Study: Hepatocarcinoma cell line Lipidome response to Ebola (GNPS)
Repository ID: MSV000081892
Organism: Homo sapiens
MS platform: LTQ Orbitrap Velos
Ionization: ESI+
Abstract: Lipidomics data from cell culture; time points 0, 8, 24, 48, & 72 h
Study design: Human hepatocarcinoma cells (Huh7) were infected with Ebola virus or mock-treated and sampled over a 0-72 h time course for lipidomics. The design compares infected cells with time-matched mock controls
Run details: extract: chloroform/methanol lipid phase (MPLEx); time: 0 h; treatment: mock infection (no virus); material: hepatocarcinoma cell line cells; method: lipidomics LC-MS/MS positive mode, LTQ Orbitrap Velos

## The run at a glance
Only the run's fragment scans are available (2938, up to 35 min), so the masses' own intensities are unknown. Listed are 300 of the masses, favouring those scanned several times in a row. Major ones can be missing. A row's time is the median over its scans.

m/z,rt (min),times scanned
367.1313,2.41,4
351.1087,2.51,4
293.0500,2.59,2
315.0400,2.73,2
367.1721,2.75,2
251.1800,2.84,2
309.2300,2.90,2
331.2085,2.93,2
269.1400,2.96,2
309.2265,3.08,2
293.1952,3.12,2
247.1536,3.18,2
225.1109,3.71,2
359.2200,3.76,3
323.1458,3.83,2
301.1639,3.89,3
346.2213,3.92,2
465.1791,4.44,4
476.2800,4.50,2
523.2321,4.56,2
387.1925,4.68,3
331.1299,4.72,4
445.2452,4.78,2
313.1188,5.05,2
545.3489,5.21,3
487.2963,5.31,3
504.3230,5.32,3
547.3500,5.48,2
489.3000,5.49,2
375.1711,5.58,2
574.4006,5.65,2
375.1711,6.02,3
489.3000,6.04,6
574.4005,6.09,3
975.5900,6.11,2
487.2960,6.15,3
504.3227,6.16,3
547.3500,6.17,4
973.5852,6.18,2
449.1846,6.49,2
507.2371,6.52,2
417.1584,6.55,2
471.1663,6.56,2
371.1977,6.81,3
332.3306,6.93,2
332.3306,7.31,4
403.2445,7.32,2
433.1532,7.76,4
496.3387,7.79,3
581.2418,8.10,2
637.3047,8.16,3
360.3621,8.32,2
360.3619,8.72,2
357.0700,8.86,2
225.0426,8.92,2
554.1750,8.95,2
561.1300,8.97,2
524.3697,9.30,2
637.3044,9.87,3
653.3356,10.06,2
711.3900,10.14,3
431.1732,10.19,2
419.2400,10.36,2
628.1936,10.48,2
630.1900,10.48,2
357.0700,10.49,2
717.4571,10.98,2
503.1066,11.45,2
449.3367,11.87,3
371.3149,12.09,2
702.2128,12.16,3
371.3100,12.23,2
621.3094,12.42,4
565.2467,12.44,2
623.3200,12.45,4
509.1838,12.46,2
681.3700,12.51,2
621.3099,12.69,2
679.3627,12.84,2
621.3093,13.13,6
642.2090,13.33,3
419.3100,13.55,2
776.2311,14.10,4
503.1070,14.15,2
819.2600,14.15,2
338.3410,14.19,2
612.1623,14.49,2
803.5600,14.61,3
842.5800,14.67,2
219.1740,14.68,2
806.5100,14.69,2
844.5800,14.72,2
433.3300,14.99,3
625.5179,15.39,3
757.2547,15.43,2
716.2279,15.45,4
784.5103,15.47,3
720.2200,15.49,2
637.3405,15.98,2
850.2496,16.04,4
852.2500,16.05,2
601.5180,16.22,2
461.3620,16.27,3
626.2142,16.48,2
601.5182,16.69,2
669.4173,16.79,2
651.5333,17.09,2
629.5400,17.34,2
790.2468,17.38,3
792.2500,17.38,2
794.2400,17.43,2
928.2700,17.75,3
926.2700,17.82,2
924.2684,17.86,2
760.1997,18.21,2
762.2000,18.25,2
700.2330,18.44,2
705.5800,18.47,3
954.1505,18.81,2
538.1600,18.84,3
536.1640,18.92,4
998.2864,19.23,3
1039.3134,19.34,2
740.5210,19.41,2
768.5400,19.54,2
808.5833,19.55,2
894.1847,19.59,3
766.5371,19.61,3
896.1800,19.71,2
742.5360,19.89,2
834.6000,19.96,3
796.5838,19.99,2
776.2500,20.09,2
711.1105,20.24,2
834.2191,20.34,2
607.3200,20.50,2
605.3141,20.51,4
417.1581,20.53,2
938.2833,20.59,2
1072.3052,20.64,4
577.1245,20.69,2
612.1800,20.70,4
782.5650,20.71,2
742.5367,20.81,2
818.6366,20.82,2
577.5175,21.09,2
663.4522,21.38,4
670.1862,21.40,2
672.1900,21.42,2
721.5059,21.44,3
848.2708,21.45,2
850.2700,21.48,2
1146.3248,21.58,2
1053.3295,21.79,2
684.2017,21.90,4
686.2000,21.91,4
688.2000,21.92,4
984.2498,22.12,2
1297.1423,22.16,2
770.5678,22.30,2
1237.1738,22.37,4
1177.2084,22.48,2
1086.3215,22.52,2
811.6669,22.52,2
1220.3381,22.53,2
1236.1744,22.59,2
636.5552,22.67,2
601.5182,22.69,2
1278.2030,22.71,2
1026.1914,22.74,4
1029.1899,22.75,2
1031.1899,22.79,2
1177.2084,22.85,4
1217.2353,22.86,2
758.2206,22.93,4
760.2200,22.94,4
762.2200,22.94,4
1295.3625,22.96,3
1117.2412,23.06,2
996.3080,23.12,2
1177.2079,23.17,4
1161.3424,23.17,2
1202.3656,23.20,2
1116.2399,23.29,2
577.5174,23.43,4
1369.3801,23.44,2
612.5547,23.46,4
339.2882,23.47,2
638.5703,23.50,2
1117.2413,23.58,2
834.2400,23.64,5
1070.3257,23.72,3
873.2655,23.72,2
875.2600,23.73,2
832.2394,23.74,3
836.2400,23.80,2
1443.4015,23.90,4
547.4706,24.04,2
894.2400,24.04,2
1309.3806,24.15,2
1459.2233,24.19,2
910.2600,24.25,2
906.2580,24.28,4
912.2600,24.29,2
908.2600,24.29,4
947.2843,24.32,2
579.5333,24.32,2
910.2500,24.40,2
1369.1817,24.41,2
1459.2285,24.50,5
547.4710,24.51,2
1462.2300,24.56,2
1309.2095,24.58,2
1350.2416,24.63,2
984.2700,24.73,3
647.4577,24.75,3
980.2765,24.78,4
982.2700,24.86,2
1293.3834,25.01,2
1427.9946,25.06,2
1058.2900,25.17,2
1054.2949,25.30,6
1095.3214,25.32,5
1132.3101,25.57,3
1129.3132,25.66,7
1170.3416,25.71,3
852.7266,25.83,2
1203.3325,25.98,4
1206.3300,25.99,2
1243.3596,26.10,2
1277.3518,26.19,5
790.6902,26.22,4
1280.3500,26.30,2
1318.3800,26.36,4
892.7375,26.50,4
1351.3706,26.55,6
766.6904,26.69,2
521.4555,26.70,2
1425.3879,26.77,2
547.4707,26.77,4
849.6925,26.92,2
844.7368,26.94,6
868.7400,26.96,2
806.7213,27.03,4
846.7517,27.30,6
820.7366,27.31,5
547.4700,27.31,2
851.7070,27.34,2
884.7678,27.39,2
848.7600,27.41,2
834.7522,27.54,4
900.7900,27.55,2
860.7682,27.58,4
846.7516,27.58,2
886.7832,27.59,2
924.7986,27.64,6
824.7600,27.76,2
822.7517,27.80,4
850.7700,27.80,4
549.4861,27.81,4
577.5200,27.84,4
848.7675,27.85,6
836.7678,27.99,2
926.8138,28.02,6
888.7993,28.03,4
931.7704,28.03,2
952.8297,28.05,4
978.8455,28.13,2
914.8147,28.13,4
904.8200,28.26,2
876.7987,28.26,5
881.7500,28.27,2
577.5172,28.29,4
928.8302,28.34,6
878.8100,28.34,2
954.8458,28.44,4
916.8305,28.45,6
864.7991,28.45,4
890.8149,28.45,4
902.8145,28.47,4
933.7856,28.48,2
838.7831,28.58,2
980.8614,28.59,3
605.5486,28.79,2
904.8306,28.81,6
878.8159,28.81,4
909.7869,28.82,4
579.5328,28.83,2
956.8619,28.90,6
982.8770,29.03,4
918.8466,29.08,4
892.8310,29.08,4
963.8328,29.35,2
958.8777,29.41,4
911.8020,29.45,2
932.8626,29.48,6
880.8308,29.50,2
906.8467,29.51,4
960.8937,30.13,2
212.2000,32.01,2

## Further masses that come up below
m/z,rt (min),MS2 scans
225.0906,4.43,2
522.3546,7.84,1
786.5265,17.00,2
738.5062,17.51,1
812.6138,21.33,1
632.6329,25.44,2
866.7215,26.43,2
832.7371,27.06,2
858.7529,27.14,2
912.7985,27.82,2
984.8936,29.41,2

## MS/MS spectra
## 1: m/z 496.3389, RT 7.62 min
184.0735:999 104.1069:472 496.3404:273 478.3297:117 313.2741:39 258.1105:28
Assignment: Fragments are those of a lysophosphatidylcholine. Mass fits LPC 16:0, C24H50NO7P, as [M+H]+.
Peaks: 104.1069: C5H14NO+; 184.0735: C5H15NO4P+; 478.3297: C24H49NO6P+ loss of H2O; 496.3404: C24H51NO7P+ (precursor)

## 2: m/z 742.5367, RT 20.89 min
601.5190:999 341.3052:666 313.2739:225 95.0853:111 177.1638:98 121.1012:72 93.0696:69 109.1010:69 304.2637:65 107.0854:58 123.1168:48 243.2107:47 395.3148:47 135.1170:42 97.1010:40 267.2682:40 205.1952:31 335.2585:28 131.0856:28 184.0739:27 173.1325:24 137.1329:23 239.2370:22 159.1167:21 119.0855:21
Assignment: [M+H]+ of PE 36:3, C41H76NO8P (rule-based lipid annotation).
Peaks: 93.0696: C7H9+; 95.0853: C7H11+; 97.1010: C7H13+; 107.0854: C8H11+; 109.1010: C8H13+; 121.1012: C9H13+; 123.1168: C9H15+; 135.1170: C10H15+; 177.1638: C13H21+; 243.2107: C18H27+; 304.2637: C20H34NO+; 313.2739: C19H37O3+; 341.3052: C21H41O3+; 395.3148: C24H43O4+; 601.5190: C39H69O4+

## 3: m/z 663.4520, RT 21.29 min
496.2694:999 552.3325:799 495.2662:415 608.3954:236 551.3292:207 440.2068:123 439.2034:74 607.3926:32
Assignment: Likely Tris(2,4-di-tert-butylphenyl)phosphate, CC(C)(C)c1ccc(OP(=O)(Oc2ccc(C(C)(C)C)cc2C(C)(C)C)Oc2ccc(C(C)(C)C)cc2C(C)(C)C)c(C(C)(C)C)c1 (C42H63O4P, [M+H]+).

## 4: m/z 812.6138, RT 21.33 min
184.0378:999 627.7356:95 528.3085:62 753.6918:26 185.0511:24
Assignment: Likely the lipid PC 38:3 (C46H86NO8P, [M+H]+). This scan alone may not settle the call. Confidence 0.79.
Peaks: 184.0378: C4H11NO5P+; 528.3085: C27H47NO7P+

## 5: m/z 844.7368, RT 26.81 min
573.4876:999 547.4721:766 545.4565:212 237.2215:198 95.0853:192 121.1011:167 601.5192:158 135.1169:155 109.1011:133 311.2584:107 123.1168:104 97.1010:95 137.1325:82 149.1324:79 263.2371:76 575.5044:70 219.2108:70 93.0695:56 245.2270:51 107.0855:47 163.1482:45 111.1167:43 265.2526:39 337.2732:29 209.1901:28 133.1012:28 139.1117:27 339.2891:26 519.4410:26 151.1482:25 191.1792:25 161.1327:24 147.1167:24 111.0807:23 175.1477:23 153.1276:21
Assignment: triacylglycerol; TG 50:4; C53H94O6; [M+NH4]+. Sum composition; the individual chains are not resolved.
Peaks: 93.0695: C7H9+; 95.0853: C7H11+; 97.1010: C7H13+; 107.0855: C8H11+; 109.1011: C8H13+; 111.1167: C8H15+; 121.1011: C9H13+; 123.1168: C9H15+; 135.1169: C10H15+; 137.1325: C10H17+; 149.1324: C11H17+; 163.1482: C12H19+; 219.2108: C16H27+; 237.2215: C16H29O+; 245.2270: C18H29+; 263.2371: C18H31O+; 311.2584: C19H35O3+; 545.4565: C35H61O4+; 547.4721: C35H63O4+; 573.4876: C37H65O4+; 575.5044: C37H67O4+; 601.5192: C39H69O4+

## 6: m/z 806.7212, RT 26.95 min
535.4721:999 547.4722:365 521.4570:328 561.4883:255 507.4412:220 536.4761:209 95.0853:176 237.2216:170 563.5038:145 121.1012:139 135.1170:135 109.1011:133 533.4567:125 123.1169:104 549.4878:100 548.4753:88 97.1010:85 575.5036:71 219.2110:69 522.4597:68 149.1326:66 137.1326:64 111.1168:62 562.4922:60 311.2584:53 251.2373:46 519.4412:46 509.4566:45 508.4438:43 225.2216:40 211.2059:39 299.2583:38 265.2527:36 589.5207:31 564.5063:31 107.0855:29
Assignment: Lipid: TG 47:2 (C50H92O6, [M+NH4]+).
Peaks: 95.0853: C7H11+; 97.1010: C7H13+; 109.1011: C8H13+; 111.1168: C8H15+; 121.1012: C9H13+; 123.1169: C9H15+; 135.1170: C10H15+; 137.1326: C10H17+; 149.1326: C11H17+; 219.2110: C16H27+; 225.2216: C15H29O+; 237.2216: C16H29O+; 251.2373: C17H31O+; 311.2584: C19H35O3+; 507.4412: C32H59O4+; 509.4566: C32H61O4+; 519.4412: C33H59O4+; 521.4570: C33H61O4+; 533.4567: C34H61O4+; 535.4721: C34H63O4+; 547.4722: C35H63O4+; 549.4878: C35H65O4+; 561.4883: C36H65O4+; 563.5038: C36H67O4+; 575.5036: C37H67O4+

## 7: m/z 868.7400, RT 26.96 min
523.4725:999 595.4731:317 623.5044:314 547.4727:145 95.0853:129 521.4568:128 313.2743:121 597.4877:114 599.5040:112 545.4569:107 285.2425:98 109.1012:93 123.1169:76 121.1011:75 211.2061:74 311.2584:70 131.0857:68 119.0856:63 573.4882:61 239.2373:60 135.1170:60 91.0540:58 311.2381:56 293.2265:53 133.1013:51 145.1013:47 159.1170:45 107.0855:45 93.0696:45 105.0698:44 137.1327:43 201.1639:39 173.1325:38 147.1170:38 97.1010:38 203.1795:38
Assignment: Level 3: TG 52:6 | C55H94O6 | [M+NH4]+.
Peaks: 91.0540: C7H7+; 93.0696: C7H9+; 95.0853: C7H11+; 105.0698: C8H9+; 107.0855: C8H11+; 109.1012: C8H13+; 119.0856: C9H11+; 121.1011: C9H13+; 123.1169: C9H15+; 131.0857: C10H11+; 133.1013: C10H13+; 135.1170: C10H15+; 137.1327: C10H17+; 145.1013: C11H13+; 159.1170: C12H15+; 211.2061: C14H27O+; 239.2373: C16H31O+; 285.2425: C17H33O3+; 293.2265: C22H29+; 311.2381: C22H31O+; 311.2584: C19H35O3+; 313.2743: C19H37O3+; 521.4568: C33H61O4+; 523.4725: C33H63O4+; 545.4569: C35H61O4+; 547.4727: C35H63O4+; 573.4882: C37H65O4+; 595.4731: C39H63O4+; 597.4877: C39H65O4+; 599.5040: C39H67O4+; 623.5044: C41H67O4+

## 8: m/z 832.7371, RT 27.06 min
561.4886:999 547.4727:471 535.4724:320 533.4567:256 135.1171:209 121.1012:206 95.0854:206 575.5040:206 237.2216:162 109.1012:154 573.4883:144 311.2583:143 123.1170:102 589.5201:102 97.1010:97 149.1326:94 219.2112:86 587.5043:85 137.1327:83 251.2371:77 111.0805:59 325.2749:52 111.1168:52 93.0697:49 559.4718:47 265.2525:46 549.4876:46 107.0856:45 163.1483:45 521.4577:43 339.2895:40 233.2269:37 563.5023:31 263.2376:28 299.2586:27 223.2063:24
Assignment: triacylglycerol; TG 49:3; C52H94O6; [M+NH4]+.
Peaks: 93.0697: C7H9+; 95.0854: C7H11+; 97.1010: C7H13+; 107.0856: C8H11+; 109.1012: C8H13+; 111.0805: C7H11O+; 111.1168: C8H15+; 121.1012: C9H13+; 123.1170: C9H15+; 135.1171: C10H15+; 137.1327: C10H17+; 149.1326: C11H17+; 163.1483: C12H19+; 219.2112: C16H27+; 237.2216: C16H29O+; 251.2371: C17H31O+; 265.2525: C18H33O+; 311.2583: C19H35O3+; 325.2749: C20H37O3+; 521.4577: C33H61O4+; 533.4567: C34H61O4+; 535.4724: C34H63O4+; 547.4727: C35H63O4+; 549.4876: C35H65O4+; 559.4718: C36H63O4+; 561.4886: C36H65O4+; 573.4883: C37H65O4+; 575.5040: C37H67O4+; 587.5043: C38H67O4+; 589.5201: C38H69O4+

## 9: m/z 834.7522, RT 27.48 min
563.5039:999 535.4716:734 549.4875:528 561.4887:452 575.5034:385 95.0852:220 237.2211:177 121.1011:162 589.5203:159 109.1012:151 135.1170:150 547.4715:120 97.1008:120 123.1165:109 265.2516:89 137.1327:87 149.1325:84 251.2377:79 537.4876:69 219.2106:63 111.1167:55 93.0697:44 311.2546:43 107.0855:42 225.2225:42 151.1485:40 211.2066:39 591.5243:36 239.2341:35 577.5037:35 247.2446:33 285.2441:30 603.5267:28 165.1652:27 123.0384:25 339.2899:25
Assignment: [M+NH4]+ of TG 49:2, C52H96O6 (rule-based lipid annotation).
Peaks: 93.0697: C7H9+; 95.0852: C7H11+; 97.1008: C7H13+; 107.0855: C8H11+; 109.1012: C8H13+; 111.1167: C8H15+; 121.1011: C9H13+; 123.1165: C9H15+; 135.1170: C10H15+; 137.1327: C10H17+; 149.1325: C11H17+; 151.1485: C11H19+; 219.2106: C16H27+; 237.2211: C16H29O+; 251.2377: C17H31O+; 265.2516: C18H33O+; 535.4716: C34H63O4+; 537.4876: C34H65O4+; 547.4715: C35H63O4+; 549.4875: C35H65O4+; 561.4887: C36H65O4+; 563.5039: C36H67O4+; 575.5034: C37H67O4+; 589.5203: C38H69O4+

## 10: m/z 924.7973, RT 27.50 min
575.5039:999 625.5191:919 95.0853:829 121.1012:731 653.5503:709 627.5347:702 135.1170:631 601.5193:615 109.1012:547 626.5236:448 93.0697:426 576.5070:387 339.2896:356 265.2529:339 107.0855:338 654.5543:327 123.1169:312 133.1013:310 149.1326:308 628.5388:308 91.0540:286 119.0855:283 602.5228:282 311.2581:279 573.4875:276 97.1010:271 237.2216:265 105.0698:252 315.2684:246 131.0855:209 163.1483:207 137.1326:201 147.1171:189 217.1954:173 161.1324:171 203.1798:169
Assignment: Lipid: TG 56:6 (C59H102O6, [M+NH4]+). Only the total of carbons and double bonds is known.
Peaks: 91.0540: C7H7+; 93.0697: C7H9+; 95.0853: C7H11+; 97.1010: C7H13+; 105.0698: C8H9+; 107.0855: C8H11+; 109.1012: C8H13+; 119.0855: C9H11+; 121.1012: C9H13+; 123.1169: C9H15+; 131.0855: C10H11+; 133.1013: C10H13+; 135.1170: C10H15+; 137.1326: C10H17+; 147.1171: C11H15+; 149.1326: C11H17+; 161.1324: C12H17+; 163.1483: C12H19+; 203.1798: C15H23+; 217.1954: C16H25+; 237.2216: C16H29O+; 265.2529: C18H33O+; 311.2581: C19H35O3+; 315.2684: C22H35O+; 339.2896: C21H39O3+; 573.4875: C37H65O4+; 575.5039: C37H67O4+; 601.5193: C39H69O4+; 625.5191: C41H69O4+; 627.5347: C41H71O4+; 653.5503: C43H73O4+

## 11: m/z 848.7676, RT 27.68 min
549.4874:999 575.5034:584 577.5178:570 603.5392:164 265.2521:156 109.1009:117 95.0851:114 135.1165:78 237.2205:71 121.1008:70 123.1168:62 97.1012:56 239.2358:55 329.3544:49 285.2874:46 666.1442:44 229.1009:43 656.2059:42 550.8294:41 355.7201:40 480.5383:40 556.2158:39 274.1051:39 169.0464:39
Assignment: Lipid: TG 50:2 (C53H98O6, [M+NH4]+).
Peaks: 95.0851: C7H11+; 97.1012: C7H13+; 109.1009: C8H13+; 121.1008: C9H13+; 123.1168: C9H15+; 135.1165: C10H15+; 237.2205: C16H29O+; 265.2521: C18H33O+; 549.4874: C35H65O4+; 575.5034: C37H67O4+; 577.5178: C37H69O4+

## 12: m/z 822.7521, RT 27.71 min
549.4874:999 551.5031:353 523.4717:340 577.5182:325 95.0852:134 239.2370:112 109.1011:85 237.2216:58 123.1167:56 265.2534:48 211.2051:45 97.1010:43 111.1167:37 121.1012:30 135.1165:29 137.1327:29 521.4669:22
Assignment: triacylglycerol; TG 48:1; C51H96O6; [M+NH4]+.
Peaks: 95.0852: C7H11+; 97.1010: C7H13+; 109.1011: C8H13+; 123.1167: C9H15+; 211.2051: C14H27O+; 237.2216: C16H29O+; 239.2370: C16H31O+; 265.2534: C18H33O+; 523.4717: C33H63O4+; 549.4874: C35H65O4+; 551.5031: C35H67O4+; 577.5182: C37H69O4+

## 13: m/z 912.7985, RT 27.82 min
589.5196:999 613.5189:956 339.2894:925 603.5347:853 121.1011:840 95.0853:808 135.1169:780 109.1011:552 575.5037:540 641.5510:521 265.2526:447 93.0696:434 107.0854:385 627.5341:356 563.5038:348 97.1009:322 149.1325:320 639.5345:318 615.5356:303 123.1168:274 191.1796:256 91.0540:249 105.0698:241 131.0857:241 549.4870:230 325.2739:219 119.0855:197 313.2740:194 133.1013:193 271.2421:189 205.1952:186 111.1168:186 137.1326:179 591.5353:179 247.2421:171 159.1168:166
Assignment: triacylglycerol; TG 55:5; C58H102O6; [M+NH4]+.
Peaks: 91.0540: C7H7+; 93.0696: C7H9+; 95.0853: C7H11+; 97.1009: C7H13+; 105.0698: C8H9+; 107.0854: C8H11+; 109.1011: C8H13+; 111.1168: C8H15+; 119.0855: C9H11+; 121.1011: C9H13+; 123.1168: C9H15+; 131.0857: C10H11+; 133.1013: C10H13+; 135.1169: C10H15+; 137.1326: C10H17+; 149.1325: C11H17+; 159.1168: C12H15+; 191.1796: C14H23+; 205.1952: C15H25+; 247.2421: C18H31+; 265.2526: C18H33O+; 271.2421: C20H31+; 313.2740: C19H37O3+; 325.2739: C20H37O3+; 339.2894: C21H39O3+; 549.4870: C35H65O4+; 563.5038: C36H67O4+; 575.5037: C37H67O4+; 589.5196: C38H69O4+; 591.5353: C38H71O4+; 603.5347: C39H71O4+; 613.5189: C40H69O4+; 615.5356: C40H71O4+; 627.5341: C41H71O4+; 639.5345: C42H71O4+; 641.5510: C42H73O4+

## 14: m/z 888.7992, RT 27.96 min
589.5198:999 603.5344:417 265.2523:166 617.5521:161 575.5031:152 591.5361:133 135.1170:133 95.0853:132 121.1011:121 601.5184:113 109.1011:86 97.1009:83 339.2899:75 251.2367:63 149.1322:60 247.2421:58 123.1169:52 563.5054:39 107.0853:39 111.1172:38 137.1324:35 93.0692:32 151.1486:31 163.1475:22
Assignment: Level 3: TG 53:3 | C56H102O6 | [M+NH4]+.
Peaks: 95.0853: C7H11+; 97.1009: C7H13+; 109.1011: C8H13+; 121.1011: C9H13+; 123.1169: C9H15+; 135.1170: C10H15+; 149.1322: C11H17+; 247.2421: C18H31+; 251.2367: C17H31O+; 265.2523: C18H33O+; 339.2899: C21H39O3+; 575.5031: C37H67O4+; 589.5198: C38H69O4+; 591.5361: C38H71O4+; 601.5184: C39H69O4+; 603.5344: C39H71O4+; 617.5521: C40H73O4+

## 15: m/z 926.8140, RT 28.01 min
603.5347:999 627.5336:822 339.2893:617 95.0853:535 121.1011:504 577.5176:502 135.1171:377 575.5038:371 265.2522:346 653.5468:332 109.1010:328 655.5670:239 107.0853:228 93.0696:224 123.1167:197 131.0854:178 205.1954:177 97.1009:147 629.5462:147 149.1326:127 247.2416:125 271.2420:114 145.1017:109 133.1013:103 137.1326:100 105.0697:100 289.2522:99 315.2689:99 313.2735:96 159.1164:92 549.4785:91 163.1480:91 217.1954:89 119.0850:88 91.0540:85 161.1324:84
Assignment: [M+NH4]+ of TG 56:5, C59H104O6 (rule-based lipid annotation).
Peaks: 91.0540: C7H7+; 93.0696: C7H9+; 95.0853: C7H11+; 97.1009: C7H13+; 105.0697: C8H9+; 107.0853: C8H11+; 109.1010: C8H13+; 119.0850: C9H11+; 121.1011: C9H13+; 123.1167: C9H15+; 131.0854: C10H11+; 133.1013: C10H13+; 135.1171: C10H15+; 137.1326: C10H17+; 145.1017: C11H13+; 149.1326: C11H17+; 159.1164: C12H15+; 161.1324: C12H17+; 163.1480: C12H19+; 205.1954: C15H25+; 217.1954: C16H25+; 247.2416: C18H31+; 265.2522: C18H33O+; 271.2420: C20H31+; 289.2522: C20H33O+; 313.2735: C19H37O3+; 315.2689: C22H35O+; 339.2893: C21H39O3+; 575.5038: C37H67O4+; 577.5176: C37H69O4+; 603.5347: C39H71O4+; 627.5336: C41H71O4+; 655.5670: C43H75O4+

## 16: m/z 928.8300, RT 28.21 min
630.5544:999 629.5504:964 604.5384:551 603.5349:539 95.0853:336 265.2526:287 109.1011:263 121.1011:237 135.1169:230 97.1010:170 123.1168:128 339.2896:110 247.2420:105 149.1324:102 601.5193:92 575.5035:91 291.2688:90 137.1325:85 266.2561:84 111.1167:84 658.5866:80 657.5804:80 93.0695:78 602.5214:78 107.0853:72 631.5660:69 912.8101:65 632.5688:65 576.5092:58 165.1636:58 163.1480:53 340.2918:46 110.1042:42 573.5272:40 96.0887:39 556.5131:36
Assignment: [M+NH4]+ of TG 56:4, C59H106O6 (rule-based lipid annotation).
Peaks: 93.0695: C7H9+; 95.0853: C7H11+; 97.1010: C7H13+; 107.0853: C8H11+; 109.1011: C8H13+; 111.1167: C8H15+; 121.1011: C9H13+; 123.1168: C9H15+; 135.1169: C10H15+; 137.1325: C10H17+; 149.1324: C11H17+; 163.1480: C12H19+; 165.1636: C12H21+; 247.2420: C18H31+; 265.2526: C18H33O+; 291.2688: C20H35O+; 339.2896: C21H39O3+; 575.5035: C37H67O4+; 601.5193: C39H69O4+; 603.5349: C39H71O4+; 629.5504: C41H73O4+; 631.5660: C41H75O4+; 657.5804: C43H77O4+

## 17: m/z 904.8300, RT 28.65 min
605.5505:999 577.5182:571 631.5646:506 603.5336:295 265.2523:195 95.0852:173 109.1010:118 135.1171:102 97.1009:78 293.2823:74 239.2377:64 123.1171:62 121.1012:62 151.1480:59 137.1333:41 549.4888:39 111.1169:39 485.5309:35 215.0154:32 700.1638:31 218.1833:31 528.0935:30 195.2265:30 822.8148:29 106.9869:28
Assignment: triacylglycerol; TG 54:2; C57H106O6; [M+NH4]+.
Peaks: 95.0852: C7H11+; 97.1009: C7H13+; 109.1010: C8H13+; 121.1012: C9H13+; 123.1171: C9H15+; 135.1171: C10H15+; 137.1333: C10H17+; 151.1480: C11H19+; 239.2377: C16H31O+; 265.2523: C18H33O+; 577.5182: C37H69O4+; 603.5336: C39H71O4+; 605.5505: C39H73O4+; 631.5646: C41H75O4+

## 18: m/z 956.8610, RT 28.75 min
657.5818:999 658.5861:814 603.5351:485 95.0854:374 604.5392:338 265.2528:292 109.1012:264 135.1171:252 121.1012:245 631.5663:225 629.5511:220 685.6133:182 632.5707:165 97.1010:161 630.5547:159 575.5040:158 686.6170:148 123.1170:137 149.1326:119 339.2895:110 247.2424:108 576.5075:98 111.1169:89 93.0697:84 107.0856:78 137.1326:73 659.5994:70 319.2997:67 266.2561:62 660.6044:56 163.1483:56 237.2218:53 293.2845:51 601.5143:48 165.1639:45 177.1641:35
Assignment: [M+NH4]+ of TG 58:4, C61H110O6 (rule-based lipid annotation).
Peaks: 93.0697: C7H9+; 95.0854: C7H11+; 97.1010: C7H13+; 107.0856: C8H11+; 109.1012: C8H13+; 111.1169: C8H15+; 121.1012: C9H13+; 123.1170: C9H15+; 135.1171: C10H15+; 137.1326: C10H17+; 149.1326: C11H17+; 163.1483: C12H19+; 165.1639: C12H21+; 237.2218: C16H29O+; 247.2424: C18H31+; 265.2528: C18H33O+; 293.2845: C20H37O+; 319.2997: C22H39O+; 339.2895: C21H39O3+; 575.5040: C37H67O4+; 603.5351: C39H71O4+; 629.5511: C41H73O4+; 631.5663: C41H75O4+; 657.5818: C43H77O4+; 659.5994: C43H79O4+; 685.6133: C45H81O4+

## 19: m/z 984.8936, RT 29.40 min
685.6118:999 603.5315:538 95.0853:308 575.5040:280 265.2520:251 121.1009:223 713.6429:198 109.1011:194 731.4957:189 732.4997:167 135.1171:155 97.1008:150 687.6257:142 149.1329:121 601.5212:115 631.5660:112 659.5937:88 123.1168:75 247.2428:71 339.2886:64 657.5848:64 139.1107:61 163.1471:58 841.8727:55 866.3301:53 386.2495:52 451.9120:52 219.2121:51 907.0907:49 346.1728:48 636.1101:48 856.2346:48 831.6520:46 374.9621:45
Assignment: triacylglycerol; TG 60:4; C63H114O6; [M+NH4]+.
Peaks: 95.0853: C7H11+; 97.1008: C7H13+; 109.1011: C8H13+; 121.1009: C9H13+; 123.1168: C9H15+; 135.1171: C10H15+; 149.1329: C11H17+; 163.1471: C12H19+; 247.2428: C18H31+; 265.2520: C18H33O+; 339.2886: C21H39O3+; 575.5040: C37H67O4+; 601.5212: C39H69O4+; 631.5660: C41H75O4+; 685.6118: C45H81O4+; 713.6429: C47H85O4+; 841.8727: C58H113O2+

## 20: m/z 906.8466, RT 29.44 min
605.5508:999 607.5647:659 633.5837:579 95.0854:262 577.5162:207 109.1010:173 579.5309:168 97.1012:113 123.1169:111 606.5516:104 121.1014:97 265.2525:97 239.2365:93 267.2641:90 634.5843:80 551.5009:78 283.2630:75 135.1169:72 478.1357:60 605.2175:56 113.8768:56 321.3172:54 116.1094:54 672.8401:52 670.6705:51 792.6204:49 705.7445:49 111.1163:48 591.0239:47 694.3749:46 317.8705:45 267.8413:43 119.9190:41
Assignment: [M+NH4]+ of TG 54:1, C57H108O6 (rule-based lipid annotation).
Peaks: 95.0854: C7H11+; 97.1012: C7H13+; 109.1010: C8H13+; 111.1163: C8H15+; 121.1014: C9H13+; 123.1169: C9H15+; 135.1169: C10H15+; 239.2365: C16H31O+; 265.2525: C18H33O+; 283.2630: C18H35O2+; 605.5508: C39H73O4+; 607.5647: C39H75O4+; 633.5837: C41H77O4+; 670.6705: C42H88NO4+

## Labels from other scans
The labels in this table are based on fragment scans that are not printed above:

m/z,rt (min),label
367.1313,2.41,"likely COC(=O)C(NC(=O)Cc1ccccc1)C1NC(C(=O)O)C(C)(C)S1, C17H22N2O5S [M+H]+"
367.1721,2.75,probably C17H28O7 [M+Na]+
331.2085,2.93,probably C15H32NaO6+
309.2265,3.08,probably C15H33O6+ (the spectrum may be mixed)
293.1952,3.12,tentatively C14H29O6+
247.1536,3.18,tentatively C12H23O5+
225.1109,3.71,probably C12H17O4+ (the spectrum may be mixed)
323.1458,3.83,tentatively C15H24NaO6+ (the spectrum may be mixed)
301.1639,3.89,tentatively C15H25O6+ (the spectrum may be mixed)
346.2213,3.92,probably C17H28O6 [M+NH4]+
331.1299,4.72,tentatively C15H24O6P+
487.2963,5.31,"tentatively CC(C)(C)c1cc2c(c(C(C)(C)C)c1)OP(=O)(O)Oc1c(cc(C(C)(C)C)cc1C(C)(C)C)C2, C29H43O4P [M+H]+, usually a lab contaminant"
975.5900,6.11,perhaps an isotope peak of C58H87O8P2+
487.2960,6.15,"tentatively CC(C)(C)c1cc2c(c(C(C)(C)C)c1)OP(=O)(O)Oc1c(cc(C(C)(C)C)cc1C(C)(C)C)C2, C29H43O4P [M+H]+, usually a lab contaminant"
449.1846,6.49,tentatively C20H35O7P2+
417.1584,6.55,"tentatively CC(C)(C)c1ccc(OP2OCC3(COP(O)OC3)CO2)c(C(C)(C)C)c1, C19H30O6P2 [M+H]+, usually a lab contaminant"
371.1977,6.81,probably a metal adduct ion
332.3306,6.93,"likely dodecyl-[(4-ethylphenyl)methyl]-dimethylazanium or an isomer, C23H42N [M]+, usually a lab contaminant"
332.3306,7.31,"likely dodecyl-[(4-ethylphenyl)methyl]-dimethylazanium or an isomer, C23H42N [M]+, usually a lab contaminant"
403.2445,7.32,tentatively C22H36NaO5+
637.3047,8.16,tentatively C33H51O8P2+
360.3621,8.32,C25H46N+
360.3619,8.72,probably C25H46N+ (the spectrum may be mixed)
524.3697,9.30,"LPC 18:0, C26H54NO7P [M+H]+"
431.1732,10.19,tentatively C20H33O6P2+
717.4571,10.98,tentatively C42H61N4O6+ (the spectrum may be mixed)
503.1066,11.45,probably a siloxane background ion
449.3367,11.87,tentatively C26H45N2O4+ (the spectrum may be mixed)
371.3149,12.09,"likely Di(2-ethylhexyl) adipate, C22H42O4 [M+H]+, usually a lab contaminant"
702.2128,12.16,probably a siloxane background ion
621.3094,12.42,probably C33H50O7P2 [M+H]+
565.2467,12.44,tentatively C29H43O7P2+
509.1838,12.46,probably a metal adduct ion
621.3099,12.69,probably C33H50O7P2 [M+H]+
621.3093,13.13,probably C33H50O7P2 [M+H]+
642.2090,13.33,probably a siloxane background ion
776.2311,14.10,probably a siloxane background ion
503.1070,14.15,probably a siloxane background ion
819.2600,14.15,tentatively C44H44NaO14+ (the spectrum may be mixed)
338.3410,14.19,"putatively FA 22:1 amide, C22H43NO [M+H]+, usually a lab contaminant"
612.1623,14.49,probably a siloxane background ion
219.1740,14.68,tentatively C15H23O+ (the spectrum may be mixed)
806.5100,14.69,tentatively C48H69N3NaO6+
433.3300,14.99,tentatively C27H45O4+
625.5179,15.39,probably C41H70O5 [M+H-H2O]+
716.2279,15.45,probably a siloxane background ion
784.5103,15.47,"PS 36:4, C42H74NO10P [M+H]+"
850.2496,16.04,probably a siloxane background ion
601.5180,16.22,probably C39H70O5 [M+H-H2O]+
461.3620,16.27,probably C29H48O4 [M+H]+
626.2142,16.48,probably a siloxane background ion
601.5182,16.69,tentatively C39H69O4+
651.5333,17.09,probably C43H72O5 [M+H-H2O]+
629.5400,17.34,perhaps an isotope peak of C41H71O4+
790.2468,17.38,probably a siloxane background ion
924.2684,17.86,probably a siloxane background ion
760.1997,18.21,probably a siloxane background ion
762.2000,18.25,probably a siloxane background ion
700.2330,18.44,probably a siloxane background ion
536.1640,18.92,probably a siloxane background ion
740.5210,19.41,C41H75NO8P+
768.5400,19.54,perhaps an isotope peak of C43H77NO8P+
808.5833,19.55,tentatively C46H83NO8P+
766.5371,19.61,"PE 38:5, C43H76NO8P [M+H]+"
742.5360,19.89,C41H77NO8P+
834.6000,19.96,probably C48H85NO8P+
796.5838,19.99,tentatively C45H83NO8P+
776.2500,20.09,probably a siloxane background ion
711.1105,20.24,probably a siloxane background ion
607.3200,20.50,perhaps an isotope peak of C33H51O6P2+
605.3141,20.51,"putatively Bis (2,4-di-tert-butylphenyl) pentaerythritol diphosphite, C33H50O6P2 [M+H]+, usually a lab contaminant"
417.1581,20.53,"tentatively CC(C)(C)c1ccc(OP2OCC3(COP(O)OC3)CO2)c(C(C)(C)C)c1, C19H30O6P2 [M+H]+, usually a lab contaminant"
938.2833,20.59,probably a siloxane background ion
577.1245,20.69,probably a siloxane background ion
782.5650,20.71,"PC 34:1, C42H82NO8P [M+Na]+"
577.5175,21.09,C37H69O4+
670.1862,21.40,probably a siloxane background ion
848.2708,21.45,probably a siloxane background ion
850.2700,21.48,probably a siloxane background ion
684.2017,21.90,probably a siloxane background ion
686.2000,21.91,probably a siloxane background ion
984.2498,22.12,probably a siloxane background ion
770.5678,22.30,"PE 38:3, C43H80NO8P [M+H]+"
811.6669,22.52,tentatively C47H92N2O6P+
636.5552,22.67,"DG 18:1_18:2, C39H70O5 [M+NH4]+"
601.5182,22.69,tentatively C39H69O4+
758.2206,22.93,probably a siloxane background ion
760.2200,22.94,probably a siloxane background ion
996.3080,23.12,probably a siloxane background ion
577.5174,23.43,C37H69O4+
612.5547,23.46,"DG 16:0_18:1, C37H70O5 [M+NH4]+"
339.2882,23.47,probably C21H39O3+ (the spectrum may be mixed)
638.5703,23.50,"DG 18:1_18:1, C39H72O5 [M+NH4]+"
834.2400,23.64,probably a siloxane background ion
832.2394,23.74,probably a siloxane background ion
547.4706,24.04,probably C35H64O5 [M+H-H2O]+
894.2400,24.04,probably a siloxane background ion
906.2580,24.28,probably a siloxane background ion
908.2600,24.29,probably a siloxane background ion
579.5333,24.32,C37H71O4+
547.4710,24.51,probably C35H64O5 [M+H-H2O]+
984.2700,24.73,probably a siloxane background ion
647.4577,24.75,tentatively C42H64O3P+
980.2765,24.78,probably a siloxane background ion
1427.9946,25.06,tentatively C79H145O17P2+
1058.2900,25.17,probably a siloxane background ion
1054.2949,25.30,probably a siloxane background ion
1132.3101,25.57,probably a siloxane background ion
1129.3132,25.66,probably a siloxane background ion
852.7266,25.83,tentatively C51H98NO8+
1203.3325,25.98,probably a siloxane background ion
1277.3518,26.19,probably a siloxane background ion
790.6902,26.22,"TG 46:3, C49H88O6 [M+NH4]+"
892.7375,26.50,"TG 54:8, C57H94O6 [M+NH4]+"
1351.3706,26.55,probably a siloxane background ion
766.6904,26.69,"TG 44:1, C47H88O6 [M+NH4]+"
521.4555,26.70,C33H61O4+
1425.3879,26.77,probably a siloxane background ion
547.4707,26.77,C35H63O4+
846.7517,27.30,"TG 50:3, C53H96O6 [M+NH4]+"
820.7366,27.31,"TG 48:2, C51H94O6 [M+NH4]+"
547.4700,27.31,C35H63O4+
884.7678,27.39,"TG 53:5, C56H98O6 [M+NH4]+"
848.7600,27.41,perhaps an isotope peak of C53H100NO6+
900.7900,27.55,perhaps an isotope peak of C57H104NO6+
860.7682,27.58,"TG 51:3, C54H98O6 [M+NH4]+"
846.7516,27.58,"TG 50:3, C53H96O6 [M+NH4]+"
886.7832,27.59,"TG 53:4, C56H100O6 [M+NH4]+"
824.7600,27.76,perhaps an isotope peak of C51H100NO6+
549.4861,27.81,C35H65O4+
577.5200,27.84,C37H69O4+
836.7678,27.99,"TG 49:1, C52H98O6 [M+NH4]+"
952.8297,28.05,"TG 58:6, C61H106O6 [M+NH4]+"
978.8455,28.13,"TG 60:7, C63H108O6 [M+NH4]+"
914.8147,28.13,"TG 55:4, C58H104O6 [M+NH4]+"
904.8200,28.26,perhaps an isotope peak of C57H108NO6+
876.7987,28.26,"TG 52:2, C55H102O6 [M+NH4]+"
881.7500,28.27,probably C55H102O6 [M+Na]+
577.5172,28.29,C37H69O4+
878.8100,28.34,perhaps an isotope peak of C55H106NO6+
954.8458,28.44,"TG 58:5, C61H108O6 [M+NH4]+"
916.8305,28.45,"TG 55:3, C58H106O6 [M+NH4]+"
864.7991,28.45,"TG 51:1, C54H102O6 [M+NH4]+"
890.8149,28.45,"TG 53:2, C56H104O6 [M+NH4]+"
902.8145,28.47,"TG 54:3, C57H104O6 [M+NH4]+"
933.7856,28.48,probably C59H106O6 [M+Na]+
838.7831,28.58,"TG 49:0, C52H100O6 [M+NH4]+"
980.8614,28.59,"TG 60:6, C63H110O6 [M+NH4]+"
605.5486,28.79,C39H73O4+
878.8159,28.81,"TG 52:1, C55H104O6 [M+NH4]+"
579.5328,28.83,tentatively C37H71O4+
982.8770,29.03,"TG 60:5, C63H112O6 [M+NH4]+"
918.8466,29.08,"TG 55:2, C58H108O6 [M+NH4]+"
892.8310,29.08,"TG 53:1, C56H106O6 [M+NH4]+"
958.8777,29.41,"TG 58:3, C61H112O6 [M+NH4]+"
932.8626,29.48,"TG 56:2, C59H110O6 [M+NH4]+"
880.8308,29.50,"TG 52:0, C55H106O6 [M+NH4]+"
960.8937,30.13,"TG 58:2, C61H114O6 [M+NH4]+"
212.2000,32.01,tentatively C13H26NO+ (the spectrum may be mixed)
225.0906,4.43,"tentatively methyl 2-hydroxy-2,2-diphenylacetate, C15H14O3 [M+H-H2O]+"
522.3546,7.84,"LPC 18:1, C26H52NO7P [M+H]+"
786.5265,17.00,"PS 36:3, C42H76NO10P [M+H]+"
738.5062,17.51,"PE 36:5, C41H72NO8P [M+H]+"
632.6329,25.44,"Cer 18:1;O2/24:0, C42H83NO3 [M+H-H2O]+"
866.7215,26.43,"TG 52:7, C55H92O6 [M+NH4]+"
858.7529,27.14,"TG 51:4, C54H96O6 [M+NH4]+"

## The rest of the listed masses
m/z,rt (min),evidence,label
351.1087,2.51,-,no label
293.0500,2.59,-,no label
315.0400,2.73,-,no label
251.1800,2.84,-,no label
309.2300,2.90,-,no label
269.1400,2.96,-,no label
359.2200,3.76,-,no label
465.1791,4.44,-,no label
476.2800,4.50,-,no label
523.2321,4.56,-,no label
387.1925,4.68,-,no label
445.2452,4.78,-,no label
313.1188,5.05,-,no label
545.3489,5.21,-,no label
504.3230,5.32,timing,"probably [M+NH4]+ of the molecule that gives 487.2963 (C29H43O4P), usually a lab contaminant"
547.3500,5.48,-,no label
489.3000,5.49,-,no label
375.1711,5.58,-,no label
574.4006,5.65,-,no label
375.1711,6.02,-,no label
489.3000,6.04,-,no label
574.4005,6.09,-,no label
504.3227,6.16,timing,"probably [M+NH4]+ of the molecule that gives 487.2960 (C29H43O4P), usually a lab contaminant"
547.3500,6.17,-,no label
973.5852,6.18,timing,"probably [2M+H]+ of the molecule that gives 487.2960 (C29H43O4P), usually a lab contaminant"
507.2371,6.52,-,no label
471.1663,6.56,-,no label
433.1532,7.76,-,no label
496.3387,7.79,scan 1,"LPC 16:0, C24H50NO7P [M+H]+"
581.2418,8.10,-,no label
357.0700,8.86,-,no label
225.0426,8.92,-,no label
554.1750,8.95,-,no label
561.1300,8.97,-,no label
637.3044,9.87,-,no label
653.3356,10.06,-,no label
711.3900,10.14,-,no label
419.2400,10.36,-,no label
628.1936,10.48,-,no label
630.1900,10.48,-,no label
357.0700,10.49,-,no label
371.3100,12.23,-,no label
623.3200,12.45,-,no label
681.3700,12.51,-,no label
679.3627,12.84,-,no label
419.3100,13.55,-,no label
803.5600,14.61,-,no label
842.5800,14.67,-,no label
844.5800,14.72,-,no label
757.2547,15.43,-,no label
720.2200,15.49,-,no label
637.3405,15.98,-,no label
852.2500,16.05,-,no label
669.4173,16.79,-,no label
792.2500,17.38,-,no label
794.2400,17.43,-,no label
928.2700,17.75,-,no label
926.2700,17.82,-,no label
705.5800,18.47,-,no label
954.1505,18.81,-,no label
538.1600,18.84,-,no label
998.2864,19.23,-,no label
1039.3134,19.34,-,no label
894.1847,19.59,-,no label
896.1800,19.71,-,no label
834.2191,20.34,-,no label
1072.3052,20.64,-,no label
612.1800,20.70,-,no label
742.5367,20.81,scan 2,"PE 36:3, C41H76NO8P [M+H]+"
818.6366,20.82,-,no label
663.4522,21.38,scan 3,"likely Tris(2,4-di-tert-butylphenyl)phosphate, C42H63O4P [M+H]+, usually a lab contaminant"
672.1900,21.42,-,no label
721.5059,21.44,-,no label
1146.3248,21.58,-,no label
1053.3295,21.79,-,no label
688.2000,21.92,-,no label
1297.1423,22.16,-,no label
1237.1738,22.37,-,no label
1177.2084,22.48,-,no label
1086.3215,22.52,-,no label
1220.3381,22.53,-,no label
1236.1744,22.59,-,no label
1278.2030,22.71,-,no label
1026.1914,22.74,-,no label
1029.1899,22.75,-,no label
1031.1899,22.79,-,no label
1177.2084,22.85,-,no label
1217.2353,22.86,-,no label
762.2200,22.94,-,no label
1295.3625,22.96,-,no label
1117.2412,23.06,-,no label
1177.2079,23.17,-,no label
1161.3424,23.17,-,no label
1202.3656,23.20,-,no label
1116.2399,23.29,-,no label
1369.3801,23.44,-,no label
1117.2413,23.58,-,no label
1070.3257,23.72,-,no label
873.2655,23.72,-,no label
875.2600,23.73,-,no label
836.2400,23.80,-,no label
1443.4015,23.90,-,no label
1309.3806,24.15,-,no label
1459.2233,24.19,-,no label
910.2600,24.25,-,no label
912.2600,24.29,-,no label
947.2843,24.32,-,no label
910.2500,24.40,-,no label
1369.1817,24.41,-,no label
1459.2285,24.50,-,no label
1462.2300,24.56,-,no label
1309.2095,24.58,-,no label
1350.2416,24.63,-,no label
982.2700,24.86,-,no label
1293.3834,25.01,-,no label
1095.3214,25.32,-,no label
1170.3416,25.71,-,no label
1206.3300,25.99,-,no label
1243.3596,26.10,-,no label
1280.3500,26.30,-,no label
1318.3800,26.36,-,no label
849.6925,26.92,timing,probably [M+Na]+ of the molecule that gives 844.7368 (TG 50:4)
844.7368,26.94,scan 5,"TG 50:4, C53H94O6 [M+NH4]+"
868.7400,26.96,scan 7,"TG 52:6, C55H94O6 [M+NH4]+"
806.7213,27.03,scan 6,"TG 47:2, C50H92O6 [M+NH4]+"
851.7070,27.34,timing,probably [M+Na]+ of the molecule that gives 846.7517 (TG 50:3)
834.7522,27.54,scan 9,"TG 49:2, C52H96O6 [M+NH4]+"
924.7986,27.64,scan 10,"TG 56:6, C59H102O6 [M+NH4]+"
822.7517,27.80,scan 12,"TG 48:1, C51H96O6 [M+NH4]+"
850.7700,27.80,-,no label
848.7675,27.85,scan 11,"TG 50:2, C53H98O6 [M+NH4]+"
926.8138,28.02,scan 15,"TG 56:5, C59H104O6 [M+NH4]+"
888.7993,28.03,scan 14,"TG 53:3, C56H102O6 [M+NH4]+"
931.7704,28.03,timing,probably [M+Na]+ of the molecule that gives 926.8138 (TG 56:5)
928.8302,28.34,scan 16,"TG 56:4, C59H106O6 [M+NH4]+"
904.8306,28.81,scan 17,"TG 54:2, C57H106O6 [M+NH4]+"
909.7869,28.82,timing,probably [M+Na]+ of the molecule that gives 904.8306 (TG 54:2)
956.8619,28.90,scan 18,"TG 58:4, C61H110O6 [M+NH4]+"
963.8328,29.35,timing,probably [M+Na]+ of the molecule that gives 958.8777 (TG 58:3)
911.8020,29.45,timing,probably [M+Na]+ of the molecule that gives 906.8467 (TG 54:1)
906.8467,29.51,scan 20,"TG 54:1, C57H108O6 [M+NH4]+"
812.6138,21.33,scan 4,"likely PC 38:3, C46H86NO8P [M+H]+"
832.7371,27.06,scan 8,"TG 49:3, C52H94O6 [M+NH4]+"
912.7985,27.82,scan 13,"TG 55:5, C58H102O6 [M+NH4]+"
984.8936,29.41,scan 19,"TG 60:4, C63H114O6 [M+NH4]+"

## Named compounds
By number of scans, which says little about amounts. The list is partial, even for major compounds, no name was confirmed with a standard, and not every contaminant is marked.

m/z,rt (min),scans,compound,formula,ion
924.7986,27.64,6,TG 56:6,C59H102O6,[M+NH4]+
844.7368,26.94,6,TG 50:4,C53H94O6,[M+NH4]+
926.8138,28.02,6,TG 56:5,C59H104O6,[M+NH4]+
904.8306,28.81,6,TG 54:2,C57H106O6,[M+NH4]+
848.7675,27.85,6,TG 50:2,C53H98O6,[M+NH4]+
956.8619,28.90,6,TG 58:4,C61H110O6,[M+NH4]+
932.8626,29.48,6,TG 56:2,C59H110O6,[M+NH4]+
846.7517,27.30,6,TG 50:3,C53H96O6,[M+NH4]+
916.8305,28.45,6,TG 55:3,C58H106O6,[M+NH4]+
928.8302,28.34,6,TG 56:4,C59H106O6,[M+NH4]+
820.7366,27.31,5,TG 48:2,C51H94O6,[M+NH4]+
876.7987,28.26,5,TG 52:2,C55H102O6,[M+NH4]+
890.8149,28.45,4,TG 53:2,C56H104O6,[M+NH4]+
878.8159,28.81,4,TG 52:1,C55H104O6,[M+NH4]+
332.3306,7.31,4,"likely dodecyl-[(4-ethylphenyl)methyl]-dimethylazanium or an isomer, usually a lab contaminant",C23H42N,[M]+
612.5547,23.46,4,DG 16:0_18:1,C37H70O5,[M+NH4]+
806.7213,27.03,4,TG 47:2,C50H92O6,[M+NH4]+
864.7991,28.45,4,TG 51:1,C54H102O6,[M+NH4]+
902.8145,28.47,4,TG 54:3,C57H104O6,[M+NH4]+
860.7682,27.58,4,TG 51:3,C54H98O6,[M+NH4]+
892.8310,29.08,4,TG 53:1,C56H106O6,[M+NH4]+
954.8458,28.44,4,TG 58:5,C61H108O6,[M+NH4]+
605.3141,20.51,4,"putatively Bis (2,4-di-tert-butylphenyl) pentaerythritol diphosphite, usually a lab contaminant",C33H50O6P2,[M+H]+
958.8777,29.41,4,TG 58:3,C61H112O6,[M+NH4]+
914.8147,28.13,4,TG 55:4,C58H104O6,[M+NH4]+
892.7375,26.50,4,TG 54:8,C57H94O6,[M+NH4]+
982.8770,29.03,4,TG 60:5,C63H112O6,[M+NH4]+
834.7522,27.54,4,TG 49:2,C52H96O6,[M+NH4]+
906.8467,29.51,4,TG 54:1,C57H108O6,[M+NH4]+
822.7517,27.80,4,TG 48:1,C51H96O6,[M+NH4]+
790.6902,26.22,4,TG 46:3,C49H88O6,[M+NH4]+
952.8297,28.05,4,TG 58:6,C61H106O6,[M+NH4]+
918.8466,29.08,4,TG 55:2,C58H108O6,[M+NH4]+
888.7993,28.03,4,TG 53:3,C56H102O6,[M+NH4]+
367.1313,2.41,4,likely COC(=O)C(NC(=O)Cc1ccccc1)C1NC(C(=O)O)C(C)(C)S1,C17H22N2O5S,[M+H]+
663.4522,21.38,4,"likely Tris(2,4-di-tert-butylphenyl)phosphate, usually a lab contaminant",C42H63O4P,[M+H]+
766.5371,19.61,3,PE 38:5,C43H76NO8P,[M+H]+
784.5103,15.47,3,PS 36:4,C42H74NO10P,[M+H]+
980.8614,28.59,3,TG 60:6,C63H110O6,[M+NH4]+
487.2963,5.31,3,"tentatively CC(C)(C)c1cc2c(c(C(C)(C)C)c1)OP(=O)(O)Oc1c(cc(C(C)(C)C)cc1C(C)(C)C)C2, usually a lab contaminant",C29H43O4P,[M+H]+
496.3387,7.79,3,LPC 16:0,C24H50NO7P,[M+H]+
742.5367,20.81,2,PE 36:3,C41H76NO8P,[M+H]+
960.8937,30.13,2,TG 58:2,C61H114O6,[M+NH4]+
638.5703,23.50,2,DG 18:1_18:1,C39H72O5,[M+NH4]+
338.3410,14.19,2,"putatively FA 22:1 amide, usually a lab contaminant",C22H43NO,[M+H]+
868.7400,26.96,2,TG 52:6,C55H94O6,[M+NH4]+
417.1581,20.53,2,"tentatively CC(C)(C)c1ccc(OP2OCC3(COP(O)OC3)CO2)c(C(C)(C)C)c1, usually a lab contaminant",C19H30O6P2,[M+H]+
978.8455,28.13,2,TG 60:7,C63H108O6,[M+NH4]+
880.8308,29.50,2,TG 52:0,C55H106O6,[M+NH4]+
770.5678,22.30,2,PE 38:3,C43H80NO8P,[M+H]+
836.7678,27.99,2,TG 49:1,C52H98O6,[M+NH4]+
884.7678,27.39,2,TG 53:5,C56H98O6,[M+NH4]+
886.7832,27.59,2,TG 53:4,C56H100O6,[M+NH4]+
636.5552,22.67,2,DG 18:1_18:2,C39H70O5,[M+NH4]+
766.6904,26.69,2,TG 44:1,C47H88O6,[M+NH4]+
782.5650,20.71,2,PC 34:1,C42H82NO8P,[M+Na]+
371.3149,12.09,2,"likely Di(2-ethylhexyl) adipate, usually a lab contaminant",C22H42O4,[M+H]+
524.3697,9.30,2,LPC 18:0,C26H54NO7P,[M+H]+
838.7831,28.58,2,TG 49:0,C52H100O6,[M+NH4]+
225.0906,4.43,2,"tentatively methyl 2-hydroxy-2,2-diphenylacetate",C15H14O3,[M+H-H2O]+
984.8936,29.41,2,TG 60:4,C63H114O6,[M+NH4]+
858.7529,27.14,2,TG 51:4,C54H96O6,[M+NH4]+
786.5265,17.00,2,PS 36:3,C42H76NO10P,[M+H]+
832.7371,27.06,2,TG 49:3,C52H94O6,[M+NH4]+
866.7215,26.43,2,TG 52:7,C55H92O6,[M+NH4]+
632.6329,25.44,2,Cer 18:1;O2/24:0,C42H83NO3,[M+H-H2O]+
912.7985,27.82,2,TG 55:5,C58H102O6,[M+NH4]+
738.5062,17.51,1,PE 36:5,C41H72NO8P,[M+H]+
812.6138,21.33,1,likely PC 38:3,C46H86NO8P,[M+H]+
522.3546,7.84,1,LPC 18:1,C26H52NO7P,[M+H]+